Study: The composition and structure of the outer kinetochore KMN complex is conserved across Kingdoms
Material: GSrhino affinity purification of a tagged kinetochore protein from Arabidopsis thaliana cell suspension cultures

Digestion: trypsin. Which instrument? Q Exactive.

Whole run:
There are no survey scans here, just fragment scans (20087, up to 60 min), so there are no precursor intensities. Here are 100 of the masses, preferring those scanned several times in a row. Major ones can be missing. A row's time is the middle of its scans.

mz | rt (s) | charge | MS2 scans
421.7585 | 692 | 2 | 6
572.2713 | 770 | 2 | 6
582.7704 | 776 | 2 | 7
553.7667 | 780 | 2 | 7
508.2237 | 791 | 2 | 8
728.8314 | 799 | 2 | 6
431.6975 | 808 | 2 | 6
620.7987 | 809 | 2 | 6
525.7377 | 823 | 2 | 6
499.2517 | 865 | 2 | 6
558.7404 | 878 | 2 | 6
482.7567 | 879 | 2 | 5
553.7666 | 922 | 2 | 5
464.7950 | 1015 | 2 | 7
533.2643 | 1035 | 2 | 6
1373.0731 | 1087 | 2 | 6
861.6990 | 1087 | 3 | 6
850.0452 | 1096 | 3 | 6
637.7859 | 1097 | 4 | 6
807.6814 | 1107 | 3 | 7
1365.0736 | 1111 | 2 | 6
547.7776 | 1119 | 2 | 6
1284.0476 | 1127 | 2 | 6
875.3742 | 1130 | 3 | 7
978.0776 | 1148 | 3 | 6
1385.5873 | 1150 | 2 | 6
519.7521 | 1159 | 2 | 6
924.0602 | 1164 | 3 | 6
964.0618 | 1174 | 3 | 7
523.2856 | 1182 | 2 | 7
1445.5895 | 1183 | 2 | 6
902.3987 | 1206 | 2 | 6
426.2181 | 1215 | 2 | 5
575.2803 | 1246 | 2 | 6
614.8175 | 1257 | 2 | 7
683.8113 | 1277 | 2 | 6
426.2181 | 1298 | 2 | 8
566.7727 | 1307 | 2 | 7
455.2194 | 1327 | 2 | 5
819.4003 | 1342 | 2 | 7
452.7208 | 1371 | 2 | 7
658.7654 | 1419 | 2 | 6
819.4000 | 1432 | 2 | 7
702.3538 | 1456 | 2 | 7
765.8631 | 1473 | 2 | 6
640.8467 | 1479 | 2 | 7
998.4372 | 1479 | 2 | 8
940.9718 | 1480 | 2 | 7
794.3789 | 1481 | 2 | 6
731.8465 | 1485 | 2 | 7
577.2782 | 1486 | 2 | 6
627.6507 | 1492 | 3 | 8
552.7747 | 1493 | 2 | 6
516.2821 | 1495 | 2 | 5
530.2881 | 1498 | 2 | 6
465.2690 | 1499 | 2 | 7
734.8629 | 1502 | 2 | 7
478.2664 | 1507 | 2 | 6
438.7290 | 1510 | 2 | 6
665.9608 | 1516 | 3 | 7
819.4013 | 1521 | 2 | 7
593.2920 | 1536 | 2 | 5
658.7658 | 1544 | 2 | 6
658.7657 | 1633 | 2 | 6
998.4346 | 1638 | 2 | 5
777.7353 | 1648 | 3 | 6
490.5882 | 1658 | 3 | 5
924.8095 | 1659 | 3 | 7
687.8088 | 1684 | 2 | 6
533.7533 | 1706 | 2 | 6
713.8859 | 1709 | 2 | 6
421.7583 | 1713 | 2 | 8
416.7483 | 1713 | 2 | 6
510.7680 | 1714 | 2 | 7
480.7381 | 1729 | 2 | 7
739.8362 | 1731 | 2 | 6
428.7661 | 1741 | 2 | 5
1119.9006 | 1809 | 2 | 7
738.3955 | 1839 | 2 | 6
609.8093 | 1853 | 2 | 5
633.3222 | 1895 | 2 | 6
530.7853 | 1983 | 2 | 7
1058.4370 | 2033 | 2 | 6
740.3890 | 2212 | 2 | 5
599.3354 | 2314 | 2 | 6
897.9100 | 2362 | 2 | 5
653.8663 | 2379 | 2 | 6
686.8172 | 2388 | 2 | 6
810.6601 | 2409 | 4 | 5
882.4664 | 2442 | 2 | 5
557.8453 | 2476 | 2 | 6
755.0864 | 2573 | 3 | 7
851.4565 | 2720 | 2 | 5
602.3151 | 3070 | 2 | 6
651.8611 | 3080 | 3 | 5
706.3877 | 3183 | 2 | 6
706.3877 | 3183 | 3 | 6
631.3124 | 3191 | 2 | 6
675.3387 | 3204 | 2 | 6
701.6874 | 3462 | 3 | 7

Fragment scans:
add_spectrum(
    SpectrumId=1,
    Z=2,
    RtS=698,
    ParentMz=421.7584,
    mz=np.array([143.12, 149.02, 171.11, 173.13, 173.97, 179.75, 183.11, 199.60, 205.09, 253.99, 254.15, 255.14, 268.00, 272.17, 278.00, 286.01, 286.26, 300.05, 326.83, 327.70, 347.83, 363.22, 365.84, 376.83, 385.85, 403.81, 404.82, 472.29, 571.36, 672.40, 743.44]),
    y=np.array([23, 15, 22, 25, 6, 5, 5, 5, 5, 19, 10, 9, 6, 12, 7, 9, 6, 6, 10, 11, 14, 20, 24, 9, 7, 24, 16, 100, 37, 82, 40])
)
Assignment: VATVSLPR
Conf.: 99%
Also possible: none
Protein: Trypsin (P00761, Sus scrofa), a common contaminant
Labelled peaks:
143.12  a2
171.11  b2
254.15  b3-H2O
255.14  y2-NH3
272.17  y2
327.70  y6-H2O^2
363.22  y7-H2O^2
472.29  y4
672.40  y6
743.44  y7

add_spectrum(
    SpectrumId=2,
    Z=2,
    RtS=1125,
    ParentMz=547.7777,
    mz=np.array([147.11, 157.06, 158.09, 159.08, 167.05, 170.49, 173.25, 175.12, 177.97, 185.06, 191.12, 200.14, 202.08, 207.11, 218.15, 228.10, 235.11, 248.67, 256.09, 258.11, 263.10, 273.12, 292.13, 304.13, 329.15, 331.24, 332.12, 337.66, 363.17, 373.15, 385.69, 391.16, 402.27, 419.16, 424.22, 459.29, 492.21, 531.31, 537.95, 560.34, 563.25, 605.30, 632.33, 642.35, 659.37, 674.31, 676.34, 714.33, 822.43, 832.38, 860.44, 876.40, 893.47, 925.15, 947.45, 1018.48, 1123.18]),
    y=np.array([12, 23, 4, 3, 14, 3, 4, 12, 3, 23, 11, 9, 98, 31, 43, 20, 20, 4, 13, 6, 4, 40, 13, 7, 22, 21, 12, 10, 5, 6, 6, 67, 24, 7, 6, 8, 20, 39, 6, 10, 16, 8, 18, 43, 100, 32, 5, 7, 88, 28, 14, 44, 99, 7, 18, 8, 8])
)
Assignment: SNAYQEAIAK
Conf.: 99%
Also possible: none
Protein: SART-1 family protein DOT2 (DOT2, Q9LFE0)
Labelled peaks:
147.11  y1
185.06  b2-NH3
200.14  y2-H2O
202.08  b2
207.11  int(AY-CO)
218.15  y2
235.11  int(AY)
256.09  b3-NH3
258.11  int(QE)
273.12  b3
292.13  int(YQ)
329.15  int(QEA)
331.24  y3
363.17  int(AYQ)
402.27  y4
419.16  b4-NH3
492.21  int(AYQE)
531.31  y5
642.35  y6-NH3
659.37  y6
822.43  y7
893.47  y8

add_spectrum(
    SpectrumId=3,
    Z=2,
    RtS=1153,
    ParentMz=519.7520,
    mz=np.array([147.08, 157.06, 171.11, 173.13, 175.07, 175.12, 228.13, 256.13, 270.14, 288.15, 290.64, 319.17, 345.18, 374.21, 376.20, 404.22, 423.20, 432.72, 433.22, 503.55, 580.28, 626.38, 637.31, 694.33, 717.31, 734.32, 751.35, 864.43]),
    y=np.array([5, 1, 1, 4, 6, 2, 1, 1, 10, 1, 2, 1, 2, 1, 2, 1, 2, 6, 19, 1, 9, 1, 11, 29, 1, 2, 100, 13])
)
Assignment: SSLGGGFGGGSR
Conf.: 99%
Also possible: none
Protein: Keratin, type I cytoskeletal 9 (KRT9, P35527, Homo sapiens) (or a close relative), a common contaminant
Labelled peaks:
147.08  a2
157.06  b2-H2O
171.11  int(LG)
175.07  b2
175.12  y1
228.13  int(LGG)
270.14  b3-H2O
288.15  b3
290.64  y6^2
319.17  y3
345.18  b4
376.20  y4
432.72  y10^2
433.22  y5
580.28  y6
637.31  y7
694.33  y8
734.32  y9-NH3
751.35  y9
864.43  y10

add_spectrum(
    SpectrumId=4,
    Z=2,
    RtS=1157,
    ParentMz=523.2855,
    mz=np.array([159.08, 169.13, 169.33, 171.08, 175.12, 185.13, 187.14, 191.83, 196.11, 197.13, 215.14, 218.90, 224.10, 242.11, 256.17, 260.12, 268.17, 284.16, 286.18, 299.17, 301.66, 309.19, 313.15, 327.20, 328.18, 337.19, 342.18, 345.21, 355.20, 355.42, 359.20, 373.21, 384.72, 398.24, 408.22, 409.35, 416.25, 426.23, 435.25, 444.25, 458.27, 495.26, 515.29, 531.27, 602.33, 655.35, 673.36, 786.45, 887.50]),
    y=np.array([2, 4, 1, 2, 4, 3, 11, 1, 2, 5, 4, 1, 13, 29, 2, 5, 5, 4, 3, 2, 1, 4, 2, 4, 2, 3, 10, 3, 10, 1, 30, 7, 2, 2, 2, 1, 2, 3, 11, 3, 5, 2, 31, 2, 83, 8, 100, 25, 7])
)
Assignment: ASTLASGVPSR
Conf.: 99%
Also possible: none
Labelled peaks:
159.08  b2
169.13  int(VP-CO)
175.12  y1
185.13  int(LA)
187.14  int(TL-CO)
197.13  int(VP)
215.14  int(TL)
242.11  b3-H2O
260.12  b3
268.17  int(TLA-H2O)
284.16  int(VPS)
286.18  int(TLA)
328.18  y7-H2O^2
337.19  y7^2
342.18  y3-NH3
345.21  a4
355.20  b4-H2O
359.20  y3
373.21  b4
384.72  y8-H2O^2
416.25  a5
426.23  b5-H2O
435.25  y9-H2O^2
444.25  b5
458.27  y4
515.29  y5
602.33  y6
655.35  y7-H2O
673.36  y7
786.45  y8
887.50  y9

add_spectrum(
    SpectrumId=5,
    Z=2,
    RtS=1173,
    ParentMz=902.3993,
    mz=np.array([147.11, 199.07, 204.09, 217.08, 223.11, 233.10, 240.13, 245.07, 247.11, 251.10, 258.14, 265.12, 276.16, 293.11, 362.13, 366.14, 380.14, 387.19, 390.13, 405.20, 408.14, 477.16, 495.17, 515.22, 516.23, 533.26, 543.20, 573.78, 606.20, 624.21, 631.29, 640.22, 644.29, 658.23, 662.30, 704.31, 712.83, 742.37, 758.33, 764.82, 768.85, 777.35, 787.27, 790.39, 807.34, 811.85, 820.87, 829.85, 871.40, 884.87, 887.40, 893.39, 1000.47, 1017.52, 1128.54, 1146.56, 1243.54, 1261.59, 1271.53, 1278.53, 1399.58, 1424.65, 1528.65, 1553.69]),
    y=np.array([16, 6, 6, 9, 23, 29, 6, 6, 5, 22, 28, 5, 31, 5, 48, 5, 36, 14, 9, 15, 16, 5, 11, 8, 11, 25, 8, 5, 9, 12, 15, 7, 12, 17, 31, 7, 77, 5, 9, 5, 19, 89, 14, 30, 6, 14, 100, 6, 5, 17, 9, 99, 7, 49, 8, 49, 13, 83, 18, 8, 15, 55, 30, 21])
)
Assignment: YSEYDEINKEQEEK
Conf.: 99%
Also possible: none
Protein: hypothetical protein (AN1_LOCUS13431, A0A654F8X5)
Labelled peaks:
147.11  y1
199.07  int(SE-H2O)
217.08  int(SE)
223.11  a2
245.07  int(DE)
251.10  b2
258.14  y2-H2O
265.12  int(EY-CO)
276.16  y2
293.11  int(EY)
362.13  b3-H2O
380.14  b3
387.19  y3-H2O
390.13  int(EYD-H2O)
405.20  y3
408.14  int(EYD)
495.17  int(SEYD)
516.23  y4-NH3
533.26  y4
543.20  b4
631.29  y10^2
644.29  y5-H2O
658.23  b5
662.30  y5
712.83  y11^2
764.82  b12^2
777.35  y12^2
787.27  b6
790.39  y6
820.87  y13^2
893.39  parent-H2O^2
1017.52  y8
1146.56  y9
1243.54  a10
1261.59  y10
1271.53  b10
1424.65  y11
1528.65  b12
1553.69  y12

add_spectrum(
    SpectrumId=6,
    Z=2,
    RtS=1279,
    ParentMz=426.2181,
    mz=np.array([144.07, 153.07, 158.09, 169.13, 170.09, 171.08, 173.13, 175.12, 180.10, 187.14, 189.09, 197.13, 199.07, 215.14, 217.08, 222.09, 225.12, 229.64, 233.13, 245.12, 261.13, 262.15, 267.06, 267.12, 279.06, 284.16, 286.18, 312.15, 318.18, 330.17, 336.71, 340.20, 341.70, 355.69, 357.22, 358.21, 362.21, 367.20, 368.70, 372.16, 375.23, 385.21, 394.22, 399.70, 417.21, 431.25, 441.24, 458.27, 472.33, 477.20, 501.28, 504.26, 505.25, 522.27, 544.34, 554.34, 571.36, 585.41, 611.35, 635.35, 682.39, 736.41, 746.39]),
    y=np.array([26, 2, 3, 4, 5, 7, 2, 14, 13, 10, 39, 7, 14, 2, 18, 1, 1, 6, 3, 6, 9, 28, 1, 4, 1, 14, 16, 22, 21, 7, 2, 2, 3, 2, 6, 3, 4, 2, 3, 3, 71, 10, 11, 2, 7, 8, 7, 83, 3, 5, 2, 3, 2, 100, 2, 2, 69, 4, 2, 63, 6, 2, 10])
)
Assignment: DTLM(ox)ISR
Conf.: 99%
Also possible: none
Labelled peaks:
158.09  y1-NH3
175.12  y1
187.14  int(TL-CO)
189.09  a2
197.13  int(TL-H2O)
199.07  b2-H2O
215.14  int(TL)
217.08  b2
233.13  int(LM(ox)-CO)
245.12  y2-NH3
261.13  int(LM(ox))
262.15  y2
286.18  y5-CH4SO^2
312.15  b3-H2O
318.18  y5^2
330.17  b3
336.71  y6-CH4SO^2
357.22  y3-H2O
358.21  y3-NH3
368.70  y6^2
375.23  y3
394.22  parent-CH4SO^2
417.21  parent-H2O^2
458.27  y4-CH4SO
477.20  b4
504.26  y4-H2O
505.25  y4-NH3
522.27  y4
571.36  y5-CH4SO
635.35  y5
736.41  y6

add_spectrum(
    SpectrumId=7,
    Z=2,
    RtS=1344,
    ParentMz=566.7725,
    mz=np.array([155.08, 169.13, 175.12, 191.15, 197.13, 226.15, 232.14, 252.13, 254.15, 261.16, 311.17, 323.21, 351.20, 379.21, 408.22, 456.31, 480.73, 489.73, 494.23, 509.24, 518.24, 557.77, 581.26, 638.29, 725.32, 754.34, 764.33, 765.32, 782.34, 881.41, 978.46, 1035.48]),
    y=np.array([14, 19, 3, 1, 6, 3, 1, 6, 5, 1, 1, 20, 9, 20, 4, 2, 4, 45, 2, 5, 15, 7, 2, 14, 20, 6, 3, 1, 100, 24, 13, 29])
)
Assignment: PGPVGSGSDFGR
Conf.: 99%
Also possible: none
Protein: Uncharacterized protein (AXX17_At3g31880, A0A178VBF3)
Labelled peaks:
155.08  b2
169.13  int(PV-CO)
175.12  y1
197.13  int(PV)
232.14  y2
252.13  b3
254.15  int(GPV)
311.17  int(GPVG)
323.21  a4
351.20  b4
379.21  y3
408.22  b5
480.73  y10-H2O^2
489.73  y10^2
494.23  y4
509.24  y11-H2O^2
518.24  y11^2
557.77  parent-H2O^2
581.26  y5
638.29  y6
725.32  y7
754.34  b9
764.33  y8-H2O
765.32  y8-NH3
782.34  y8
881.41  y9
978.46  y10
1035.48  y11

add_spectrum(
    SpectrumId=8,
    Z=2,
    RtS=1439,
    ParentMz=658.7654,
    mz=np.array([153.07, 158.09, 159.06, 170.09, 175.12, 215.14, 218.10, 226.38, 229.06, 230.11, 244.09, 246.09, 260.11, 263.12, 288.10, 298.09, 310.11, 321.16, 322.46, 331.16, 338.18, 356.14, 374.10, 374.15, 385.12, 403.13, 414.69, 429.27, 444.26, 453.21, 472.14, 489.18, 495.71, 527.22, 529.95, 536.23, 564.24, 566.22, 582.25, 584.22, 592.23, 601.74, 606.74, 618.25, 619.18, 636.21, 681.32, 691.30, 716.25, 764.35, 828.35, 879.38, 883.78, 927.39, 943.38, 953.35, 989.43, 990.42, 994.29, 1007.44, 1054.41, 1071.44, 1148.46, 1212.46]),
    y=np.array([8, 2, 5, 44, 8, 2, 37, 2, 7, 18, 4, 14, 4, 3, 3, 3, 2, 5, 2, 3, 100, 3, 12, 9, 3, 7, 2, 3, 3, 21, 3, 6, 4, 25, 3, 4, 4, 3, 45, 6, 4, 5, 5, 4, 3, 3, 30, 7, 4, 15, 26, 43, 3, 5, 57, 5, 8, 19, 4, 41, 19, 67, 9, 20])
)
Assignment: NMQDM(ox)VEDYR
Conf.: 99%
Also possible: none
Protein: Keratin, type II cytoskeletal 1 (KRT1, P04264, Homo sapiens) (or a close relative), a common contaminant
Labelled peaks:
158.09  y1-NH3
175.12  y1
218.10  a2
229.06  b2-NH3
244.09  int(QD)
246.09  b2
260.11  int(MQ)
321.16  y2-NH3
338.18  y2
356.14  b3-H2O
374.15  b3
414.69  y6^2
453.21  y3
489.18  b4
527.22  y8-H2O^2
536.23  y8^2
564.24  y4-H2O
582.25  y4
601.74  y9^2
619.18  b5-NH3
636.21  b5
681.32  y5
764.35  y6-CH4SO
828.35  y6
879.38  y7-CH4SO
943.38  y7
1007.44  y8-CH4SO
1054.41  y8-NH3
1071.44  y8

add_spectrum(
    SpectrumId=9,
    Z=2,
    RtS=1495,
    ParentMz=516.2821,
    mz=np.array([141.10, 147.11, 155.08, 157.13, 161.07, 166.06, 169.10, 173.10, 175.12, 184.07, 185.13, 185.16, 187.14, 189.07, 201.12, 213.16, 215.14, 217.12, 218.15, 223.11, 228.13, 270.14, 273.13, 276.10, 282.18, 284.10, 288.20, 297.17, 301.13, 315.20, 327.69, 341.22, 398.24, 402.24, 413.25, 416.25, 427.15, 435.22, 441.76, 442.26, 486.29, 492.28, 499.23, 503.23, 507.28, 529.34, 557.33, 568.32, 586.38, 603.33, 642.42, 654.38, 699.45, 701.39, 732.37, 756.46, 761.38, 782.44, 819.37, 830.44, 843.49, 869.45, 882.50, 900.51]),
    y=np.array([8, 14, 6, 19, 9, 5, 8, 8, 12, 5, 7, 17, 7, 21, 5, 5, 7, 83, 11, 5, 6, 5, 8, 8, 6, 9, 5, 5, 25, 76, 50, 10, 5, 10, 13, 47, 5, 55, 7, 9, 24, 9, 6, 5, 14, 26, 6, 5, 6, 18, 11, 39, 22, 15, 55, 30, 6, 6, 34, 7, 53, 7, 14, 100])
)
Assignment: MGSGGLITPAK
Conf.: 99%
Also possible: none
Protein: Probable nucleolar protein 5-2 (NOP5-2, Q9MAB3)
Labelled peaks:
141.10  int(PA-CO)
147.11  y1
161.07  a2
169.10  int(PA)
189.07  b2
201.12  y2-NH3
215.14  int(IT)
218.15  y2
270.14  int(TPA)
276.10  b3
315.20  y3
341.22  y7-H2O^2
398.24  y4-H2O
413.25  y9-H2O^2
416.25  y4
441.76  y10-H2O^2
503.23  b6
507.28  parent-H2O^2
529.34  y5
642.42  y6
699.45  y7
756.46  y8
843.49  y9
882.50  y10-H2O
900.51  y10

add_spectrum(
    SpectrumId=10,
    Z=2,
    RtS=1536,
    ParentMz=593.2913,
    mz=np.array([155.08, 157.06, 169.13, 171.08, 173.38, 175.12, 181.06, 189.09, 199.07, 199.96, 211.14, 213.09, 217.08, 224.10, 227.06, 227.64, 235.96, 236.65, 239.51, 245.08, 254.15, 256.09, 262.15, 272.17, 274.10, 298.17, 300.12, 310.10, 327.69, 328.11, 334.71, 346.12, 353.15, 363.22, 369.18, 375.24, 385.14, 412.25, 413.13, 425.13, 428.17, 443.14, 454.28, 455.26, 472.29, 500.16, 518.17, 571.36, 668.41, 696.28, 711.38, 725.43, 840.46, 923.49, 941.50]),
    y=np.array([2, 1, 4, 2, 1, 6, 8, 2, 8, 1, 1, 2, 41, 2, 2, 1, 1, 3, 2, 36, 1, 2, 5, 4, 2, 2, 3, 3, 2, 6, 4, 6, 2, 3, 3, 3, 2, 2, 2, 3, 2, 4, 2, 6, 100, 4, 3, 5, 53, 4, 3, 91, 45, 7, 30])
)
Assignment: DETDGPVPLSR
Conf.: 99%
Also possible: none
Protein: Uncharacterized protein (AN1_LOCUS16360, A0A654FJB8)
Labelled peaks:
155.08  int(GP)
175.12  y1
211.14  int(PL)
217.08  a2
227.06  b2-H2O
245.08  b2
254.15  int(GPV)
256.09  int(TDG-H2O)
262.15  y2
274.10  int(TDG)
328.11  b3-H2O
334.71  y6^2
346.12  b3
363.22  y7^2
375.24  y3
443.14  b4-H2O
454.28  y4-H2O
455.26  y4-NH3
472.29  y4
500.16  b5-H2O
518.17  b5
571.36  y5
668.41  y6
696.28  b7-H2O
725.43  y7
840.46  y8
923.49  y9-H2O
941.50  y9

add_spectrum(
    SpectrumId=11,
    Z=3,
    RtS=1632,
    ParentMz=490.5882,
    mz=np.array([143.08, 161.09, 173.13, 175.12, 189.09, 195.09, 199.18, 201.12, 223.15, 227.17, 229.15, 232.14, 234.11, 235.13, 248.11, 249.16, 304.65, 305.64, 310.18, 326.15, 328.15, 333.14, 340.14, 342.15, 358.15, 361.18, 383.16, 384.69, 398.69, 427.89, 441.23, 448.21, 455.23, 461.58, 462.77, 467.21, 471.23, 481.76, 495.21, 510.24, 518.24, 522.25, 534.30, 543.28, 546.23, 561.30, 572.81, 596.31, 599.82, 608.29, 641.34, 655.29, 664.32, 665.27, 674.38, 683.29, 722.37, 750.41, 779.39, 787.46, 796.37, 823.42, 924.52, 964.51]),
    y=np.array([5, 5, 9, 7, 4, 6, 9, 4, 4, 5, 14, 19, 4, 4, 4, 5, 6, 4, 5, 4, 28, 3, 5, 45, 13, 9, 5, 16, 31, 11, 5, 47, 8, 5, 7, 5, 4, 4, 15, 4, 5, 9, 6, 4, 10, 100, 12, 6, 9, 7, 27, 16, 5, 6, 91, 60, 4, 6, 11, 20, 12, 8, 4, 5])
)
Assignment: STHGYHIILSEGR
Conf.: 99%
Also possible: none
Protein: Peptidyl-prolyl cis-trans isomerase (At1g26550, A0A178WE75)
Labelled peaks:
161.09  a2
173.13  int(LS-CO)
175.12  y1
189.09  b2
195.09  int(HG)
199.18  int(II-CO)
201.12  int(LS)
227.17  int(II)
232.14  y2
326.15  b3
333.14  b6-H2O^2
342.15  b6^2
358.15  int(HGY)
361.18  y3
383.16  b4
398.69  b7^2
427.89  y11^3
448.21  y4
455.23  b8^2
461.58  y12^3
462.77  y8^2
471.23  int(GYHI)
495.21  int(HGYH)
518.24  a5
543.28  y5-H2O
546.23  b5
561.30  y5
572.81  y10^2
641.34  y11^2
655.29  a6
674.38  y6
683.29  b6
787.46  y7
796.37  b7
924.52  y8

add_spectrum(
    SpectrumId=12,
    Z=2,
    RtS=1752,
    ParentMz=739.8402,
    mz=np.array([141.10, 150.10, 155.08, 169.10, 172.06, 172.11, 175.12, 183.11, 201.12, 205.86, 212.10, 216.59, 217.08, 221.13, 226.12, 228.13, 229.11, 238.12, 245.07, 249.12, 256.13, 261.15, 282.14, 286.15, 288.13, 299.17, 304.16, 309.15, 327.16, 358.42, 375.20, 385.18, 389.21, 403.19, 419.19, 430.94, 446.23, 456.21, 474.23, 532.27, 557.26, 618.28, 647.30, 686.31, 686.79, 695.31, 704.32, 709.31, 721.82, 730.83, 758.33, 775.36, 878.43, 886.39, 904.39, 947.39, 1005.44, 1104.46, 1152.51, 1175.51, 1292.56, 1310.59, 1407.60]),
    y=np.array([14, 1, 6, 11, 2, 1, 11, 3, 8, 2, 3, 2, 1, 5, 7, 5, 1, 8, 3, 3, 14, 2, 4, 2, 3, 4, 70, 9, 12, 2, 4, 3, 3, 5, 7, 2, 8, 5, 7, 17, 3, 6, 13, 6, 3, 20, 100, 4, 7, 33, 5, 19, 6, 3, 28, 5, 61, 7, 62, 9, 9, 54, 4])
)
Assignment: APGTFTEQDLDER
Conf.: 99%
Also possible: none
Protein: U1-type domain-containing protein (At3g05760, A0A384LKV1)
Labelled peaks:
141.10  a2
155.08  int(PG)
169.10  b2
175.12  y1
217.08  int(DE-CO)
221.13  int(TF-CO)
226.12  b3
238.12  int(PGT-H2O)
245.07  int(DE)
249.12  int(TF)
256.13  int(PGT)
286.15  y2-H2O
299.17  a4
304.16  y2
309.15  b4-H2O
327.16  b4
403.19  int(PGTF)
419.19  y3
446.23  a5
456.21  b5-H2O
474.23  b5
532.27  y4
557.26  b6-H2O
618.28  y10-H2O^2
647.30  y5
686.31  b7-H2O
695.31  y12-H2O^2
704.32  b7
730.83  parent-H2O^2
758.33  y6-NH3
775.36  y6
886.39  y7-H2O
904.39  y7
947.39  b9
1005.44  y8
1152.51  y9
1175.51  b11
1292.56  y11-H2O
1310.59  y11
1407.60  y12

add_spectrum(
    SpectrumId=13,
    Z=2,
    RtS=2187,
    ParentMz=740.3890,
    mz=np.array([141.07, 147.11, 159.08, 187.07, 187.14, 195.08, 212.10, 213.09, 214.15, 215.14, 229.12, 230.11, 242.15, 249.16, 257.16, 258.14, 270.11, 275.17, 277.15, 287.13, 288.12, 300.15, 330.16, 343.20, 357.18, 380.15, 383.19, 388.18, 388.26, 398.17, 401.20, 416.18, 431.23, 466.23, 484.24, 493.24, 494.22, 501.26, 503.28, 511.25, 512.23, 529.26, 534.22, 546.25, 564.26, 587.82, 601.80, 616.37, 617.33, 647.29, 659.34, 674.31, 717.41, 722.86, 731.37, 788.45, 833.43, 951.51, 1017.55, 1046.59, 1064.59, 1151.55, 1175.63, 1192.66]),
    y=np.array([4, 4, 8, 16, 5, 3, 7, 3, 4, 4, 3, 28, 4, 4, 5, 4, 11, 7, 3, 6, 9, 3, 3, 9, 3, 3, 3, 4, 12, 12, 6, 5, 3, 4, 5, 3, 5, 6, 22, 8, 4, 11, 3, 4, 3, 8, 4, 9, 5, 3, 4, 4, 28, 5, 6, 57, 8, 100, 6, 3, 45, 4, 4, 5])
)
Assignment: GETQLYATIDLQK
Conf.: 99%
Also possible: none
Protein: Phospholipase D alpha 1 (PLDALPHA1, Q38882)
Labelled peaks:
147.11  y1
159.08  a2
187.07  b2
187.14  int(TI-CO)
212.10  int(TQ-H2O)
214.15  int(QL-CO)
215.14  int(TI)
229.12  int(ID)
230.11  int(TQ)
242.15  int(QL)
249.16  int(LY-CO)
257.16  y2-H2O
258.14  y2-NH3
270.11  b3-H2O
275.17  y2
277.15  int(LY)
288.12  b3
330.16  int(TID)
343.20  int(TQL)
357.18  int(DLQ)
388.18  a4
388.26  y3
398.17  b4-H2O
401.20  int(ATID)
416.18  b4
501.26  a5
503.28  y4
511.25  b5-H2O
512.23  b5-NH3
529.26  b5
587.82  y10-H2O^2
616.37  y5
674.31  b6-H2O
717.41  y6
788.45  y7
951.51  y8
1046.59  y9-H2O
1064.59  y9
1175.63  y10-NH3
1192.66  y10

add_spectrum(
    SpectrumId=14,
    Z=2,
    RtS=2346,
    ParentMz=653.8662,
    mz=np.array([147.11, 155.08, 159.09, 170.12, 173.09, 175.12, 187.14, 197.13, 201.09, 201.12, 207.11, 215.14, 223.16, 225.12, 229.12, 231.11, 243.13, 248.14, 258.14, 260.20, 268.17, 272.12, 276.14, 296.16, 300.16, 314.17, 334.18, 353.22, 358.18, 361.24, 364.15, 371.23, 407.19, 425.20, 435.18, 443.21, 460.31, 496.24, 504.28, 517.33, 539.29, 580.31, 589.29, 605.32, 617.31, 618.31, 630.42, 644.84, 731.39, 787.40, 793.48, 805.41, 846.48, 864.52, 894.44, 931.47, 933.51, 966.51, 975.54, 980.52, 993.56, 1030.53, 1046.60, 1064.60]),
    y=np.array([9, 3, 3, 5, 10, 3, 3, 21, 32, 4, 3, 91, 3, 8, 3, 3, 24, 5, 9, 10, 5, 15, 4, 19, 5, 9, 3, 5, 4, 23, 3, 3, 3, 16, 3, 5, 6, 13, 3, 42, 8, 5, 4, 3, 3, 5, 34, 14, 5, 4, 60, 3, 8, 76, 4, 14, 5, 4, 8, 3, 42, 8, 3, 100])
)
Assignment: EIAEAYLGVTIK
Conf.: 99%
Also possible: none
Protein: Heat shock 70 kDa protein 1 (HSP70-1, P22953)
Labelled peaks:
147.11  y1
173.09  int(AE-CO)
201.09  int(AE)
201.12  int(VT)
215.14  a2
225.12  b2-H2O
243.13  b2
260.20  y2
272.12  int(AEA)
296.16  b3-H2O
314.17  b3
334.18  int(YLG)
361.24  y3
364.15  int(EAY)
371.23  int(LGVT)
425.20  b4-H2O
435.18  int(AEAY)
443.21  b4
460.31  y4
496.24  b5-H2O
517.33  y5
630.42  y6
793.48  y7
864.52  y8
975.54  y9-H2O
993.56  y9
1064.60  y10

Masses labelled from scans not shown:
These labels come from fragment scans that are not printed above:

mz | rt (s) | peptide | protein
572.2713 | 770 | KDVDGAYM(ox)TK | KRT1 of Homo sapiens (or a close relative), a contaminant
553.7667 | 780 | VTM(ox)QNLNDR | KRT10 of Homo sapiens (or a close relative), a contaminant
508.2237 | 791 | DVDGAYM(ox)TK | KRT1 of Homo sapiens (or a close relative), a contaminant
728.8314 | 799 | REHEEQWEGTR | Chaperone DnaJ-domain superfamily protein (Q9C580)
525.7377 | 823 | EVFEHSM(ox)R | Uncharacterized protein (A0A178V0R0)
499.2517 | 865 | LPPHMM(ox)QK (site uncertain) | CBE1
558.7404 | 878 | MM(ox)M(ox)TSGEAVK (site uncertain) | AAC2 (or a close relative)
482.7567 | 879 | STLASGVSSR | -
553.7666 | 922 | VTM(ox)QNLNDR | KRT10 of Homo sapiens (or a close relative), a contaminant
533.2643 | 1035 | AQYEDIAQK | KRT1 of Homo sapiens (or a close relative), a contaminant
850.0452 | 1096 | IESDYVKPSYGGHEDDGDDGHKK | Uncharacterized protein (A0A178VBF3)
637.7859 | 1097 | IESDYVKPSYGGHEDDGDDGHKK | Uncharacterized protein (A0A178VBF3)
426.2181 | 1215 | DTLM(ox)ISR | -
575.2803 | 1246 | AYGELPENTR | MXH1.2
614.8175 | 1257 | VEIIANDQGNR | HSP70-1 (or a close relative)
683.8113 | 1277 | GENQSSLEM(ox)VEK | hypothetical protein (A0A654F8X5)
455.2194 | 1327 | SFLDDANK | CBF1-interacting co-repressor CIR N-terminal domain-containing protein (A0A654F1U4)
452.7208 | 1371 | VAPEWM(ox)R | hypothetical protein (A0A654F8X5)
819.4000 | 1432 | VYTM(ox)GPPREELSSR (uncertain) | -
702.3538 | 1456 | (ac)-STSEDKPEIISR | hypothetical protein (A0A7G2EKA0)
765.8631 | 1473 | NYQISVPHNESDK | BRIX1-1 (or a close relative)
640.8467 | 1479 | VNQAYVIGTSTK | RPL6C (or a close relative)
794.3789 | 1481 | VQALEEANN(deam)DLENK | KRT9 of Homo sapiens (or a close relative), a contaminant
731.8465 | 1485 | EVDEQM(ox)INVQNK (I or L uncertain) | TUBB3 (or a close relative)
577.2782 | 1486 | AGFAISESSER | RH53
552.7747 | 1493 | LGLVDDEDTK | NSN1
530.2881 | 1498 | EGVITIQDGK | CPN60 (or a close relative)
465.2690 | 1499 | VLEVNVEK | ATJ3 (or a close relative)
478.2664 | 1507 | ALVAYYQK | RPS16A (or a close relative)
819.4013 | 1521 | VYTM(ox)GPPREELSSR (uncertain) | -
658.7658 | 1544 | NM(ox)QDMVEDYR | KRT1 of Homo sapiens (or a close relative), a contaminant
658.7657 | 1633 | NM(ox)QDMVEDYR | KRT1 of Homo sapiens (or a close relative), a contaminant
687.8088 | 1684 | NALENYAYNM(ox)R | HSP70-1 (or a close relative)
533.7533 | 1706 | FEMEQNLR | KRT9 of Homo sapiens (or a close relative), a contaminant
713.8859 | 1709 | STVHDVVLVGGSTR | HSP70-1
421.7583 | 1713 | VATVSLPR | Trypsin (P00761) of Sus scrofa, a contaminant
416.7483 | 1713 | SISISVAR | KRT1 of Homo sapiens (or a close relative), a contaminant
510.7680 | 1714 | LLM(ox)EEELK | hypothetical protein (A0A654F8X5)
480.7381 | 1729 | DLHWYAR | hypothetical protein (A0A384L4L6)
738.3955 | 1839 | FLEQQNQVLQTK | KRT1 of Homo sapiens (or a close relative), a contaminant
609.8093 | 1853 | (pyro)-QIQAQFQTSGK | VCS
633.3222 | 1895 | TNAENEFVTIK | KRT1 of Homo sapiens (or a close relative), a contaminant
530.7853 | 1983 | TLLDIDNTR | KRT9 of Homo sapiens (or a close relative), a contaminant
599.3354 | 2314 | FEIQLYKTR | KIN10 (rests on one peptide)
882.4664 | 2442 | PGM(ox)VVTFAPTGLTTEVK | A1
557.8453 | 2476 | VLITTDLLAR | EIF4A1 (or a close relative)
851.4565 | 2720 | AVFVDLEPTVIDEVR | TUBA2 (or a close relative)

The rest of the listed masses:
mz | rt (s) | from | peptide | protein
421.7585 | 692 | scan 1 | VATVSLPR | Trypsin (P00761) of Sus scrofa, a contaminant
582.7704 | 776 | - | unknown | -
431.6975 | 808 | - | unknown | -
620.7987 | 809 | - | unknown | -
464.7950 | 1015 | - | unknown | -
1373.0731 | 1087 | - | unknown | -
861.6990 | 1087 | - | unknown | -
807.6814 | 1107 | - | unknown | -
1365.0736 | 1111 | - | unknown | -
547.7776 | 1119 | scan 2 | SNAYQEAIAK | DOT2
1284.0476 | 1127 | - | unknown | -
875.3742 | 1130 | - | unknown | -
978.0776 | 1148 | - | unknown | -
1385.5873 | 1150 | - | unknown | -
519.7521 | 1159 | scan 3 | SSLGGGFGGGSR | KRT9 of Homo sapiens (or a close relative), a contaminant
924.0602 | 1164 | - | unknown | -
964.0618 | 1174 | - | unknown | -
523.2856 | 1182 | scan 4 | ASTLASGVPSR | -
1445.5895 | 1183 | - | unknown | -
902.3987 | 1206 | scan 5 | YSEYDEINKEQEEK | hypothetical protein (A0A654F8X5)
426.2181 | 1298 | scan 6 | DTLM(ox)ISR | -
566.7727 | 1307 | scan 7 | PGPVGSGSDFGR | Uncharacterized protein (A0A178VBF3)
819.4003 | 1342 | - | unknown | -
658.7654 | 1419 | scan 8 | NMQDM(ox)VEDYR | KRT1 of Homo sapiens (or a close relative), a contaminant
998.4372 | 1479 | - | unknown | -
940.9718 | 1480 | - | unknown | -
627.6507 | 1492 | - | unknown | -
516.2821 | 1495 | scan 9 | MGSGGLITPAK | NOP5-2
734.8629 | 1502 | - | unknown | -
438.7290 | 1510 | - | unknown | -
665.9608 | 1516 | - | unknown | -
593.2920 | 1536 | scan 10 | DETDGPVPLSR | Uncharacterized protein (A0A654FJB8)
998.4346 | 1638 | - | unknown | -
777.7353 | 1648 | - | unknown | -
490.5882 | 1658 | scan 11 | STHGYHIILSEGR | Peptidyl-prolyl cis-trans isomerase (A0A178WE75)
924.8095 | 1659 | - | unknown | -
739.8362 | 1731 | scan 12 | APGTFTEQDLDER | U1-type domain-containing protein (A0A384LKV1)
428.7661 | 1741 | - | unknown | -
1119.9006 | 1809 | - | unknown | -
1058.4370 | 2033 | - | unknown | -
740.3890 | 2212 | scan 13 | GETQLYATIDLQK | PLDALPHA1
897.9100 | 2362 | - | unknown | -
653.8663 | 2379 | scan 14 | EIAEAYLGVTIK | HSP70-1
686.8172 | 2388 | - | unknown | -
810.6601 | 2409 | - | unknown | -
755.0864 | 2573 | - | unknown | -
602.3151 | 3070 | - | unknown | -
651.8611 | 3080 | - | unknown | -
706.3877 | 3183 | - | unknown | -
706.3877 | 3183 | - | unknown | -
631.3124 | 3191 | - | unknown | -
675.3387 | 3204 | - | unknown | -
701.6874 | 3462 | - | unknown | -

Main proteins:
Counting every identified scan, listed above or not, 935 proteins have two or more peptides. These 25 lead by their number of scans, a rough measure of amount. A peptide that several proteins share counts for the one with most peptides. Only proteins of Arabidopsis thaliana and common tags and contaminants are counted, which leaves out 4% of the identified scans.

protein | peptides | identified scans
Keratin, type II cytoskeletal 1 (KRT1, P04264, Homo sapiens), a common contaminant | 42 | 262
Keratin, type I cytoskeletal 9 (KRT9, P35527, Homo sapiens), a common contaminant | 35 | 194
Elongation factor 1-alpha 1 (A1, P0DH99) | 20 | 192
Heat shock 70 kDa protein 1 (HSP70-1, P22953) | 37 | 181
Tubulin beta-4 chain (TUBB4, P24636) | 38 | 155
hypothetical protein (AN1_LOCUS13431, A0A654F8X5) | 15 | 128
Phospholipase D alpha 1 (PLDALPHA1, Q38882) | 36 | 121
Keratin, type I cytoskeletal 10 (KRT10, P13645, Homo sapiens), a common contaminant | 30 | 118
Protein RRC1 (RRC1, Q9C5J3) | 42 | 98
Tubulin alpha-2 chain (TUBA2, B9DGT7) | 25 | 90
SART-1 family protein DOT2 (DOT2, Q9LFE0) | 26 | 87
Chorismate synthase (CBE1, Q56YR0) | 36 | 75
Eukaryotic initiation factor 4A-1 (EIF4A1, P41376) | 25 | 74
Knl1 C-terminal RWD domain-containing protein (C24_LOCUS7345, A0A5S9WX27) | 35 | 69
Splicing factor Cactin (CTN, F4I2J8) | 26 | 64
Actin-7 (ACT7, P53492) | 14 | 64
CBF1-interacting co-repressor CIR N-terminal domain-containing protein (AN1_LOCUS10939, A0A654F1U4) | 16 | 63
hypothetical protein (AT9943_LOCUS9383, A0A7G2EKA0) | 20 | 62
Chaperone DnaJ-domain superfamily protein (At5g22080, Q9C580) | 15 | 61
La-related protein 1A (LARP1A, Q940X9) | 29 | 55
Clathrin heavy chain 2 (CHC2, Q0WLB5) | 38 | 54
Heat shock 70 kDa protein 10, mitochondrial (HSP70-10, Q9LDZ0) | 27 | 52
Protein MODIFIER OF SNC1 1 (MOS1, Q9SB63) | 25 | 52
hypothetical protein (At3g52220, A0A384L4L6) | 17 | 52
hypothetical protein (AT9943_LOCUS19557, A0A7G2FF39) | 18 | 50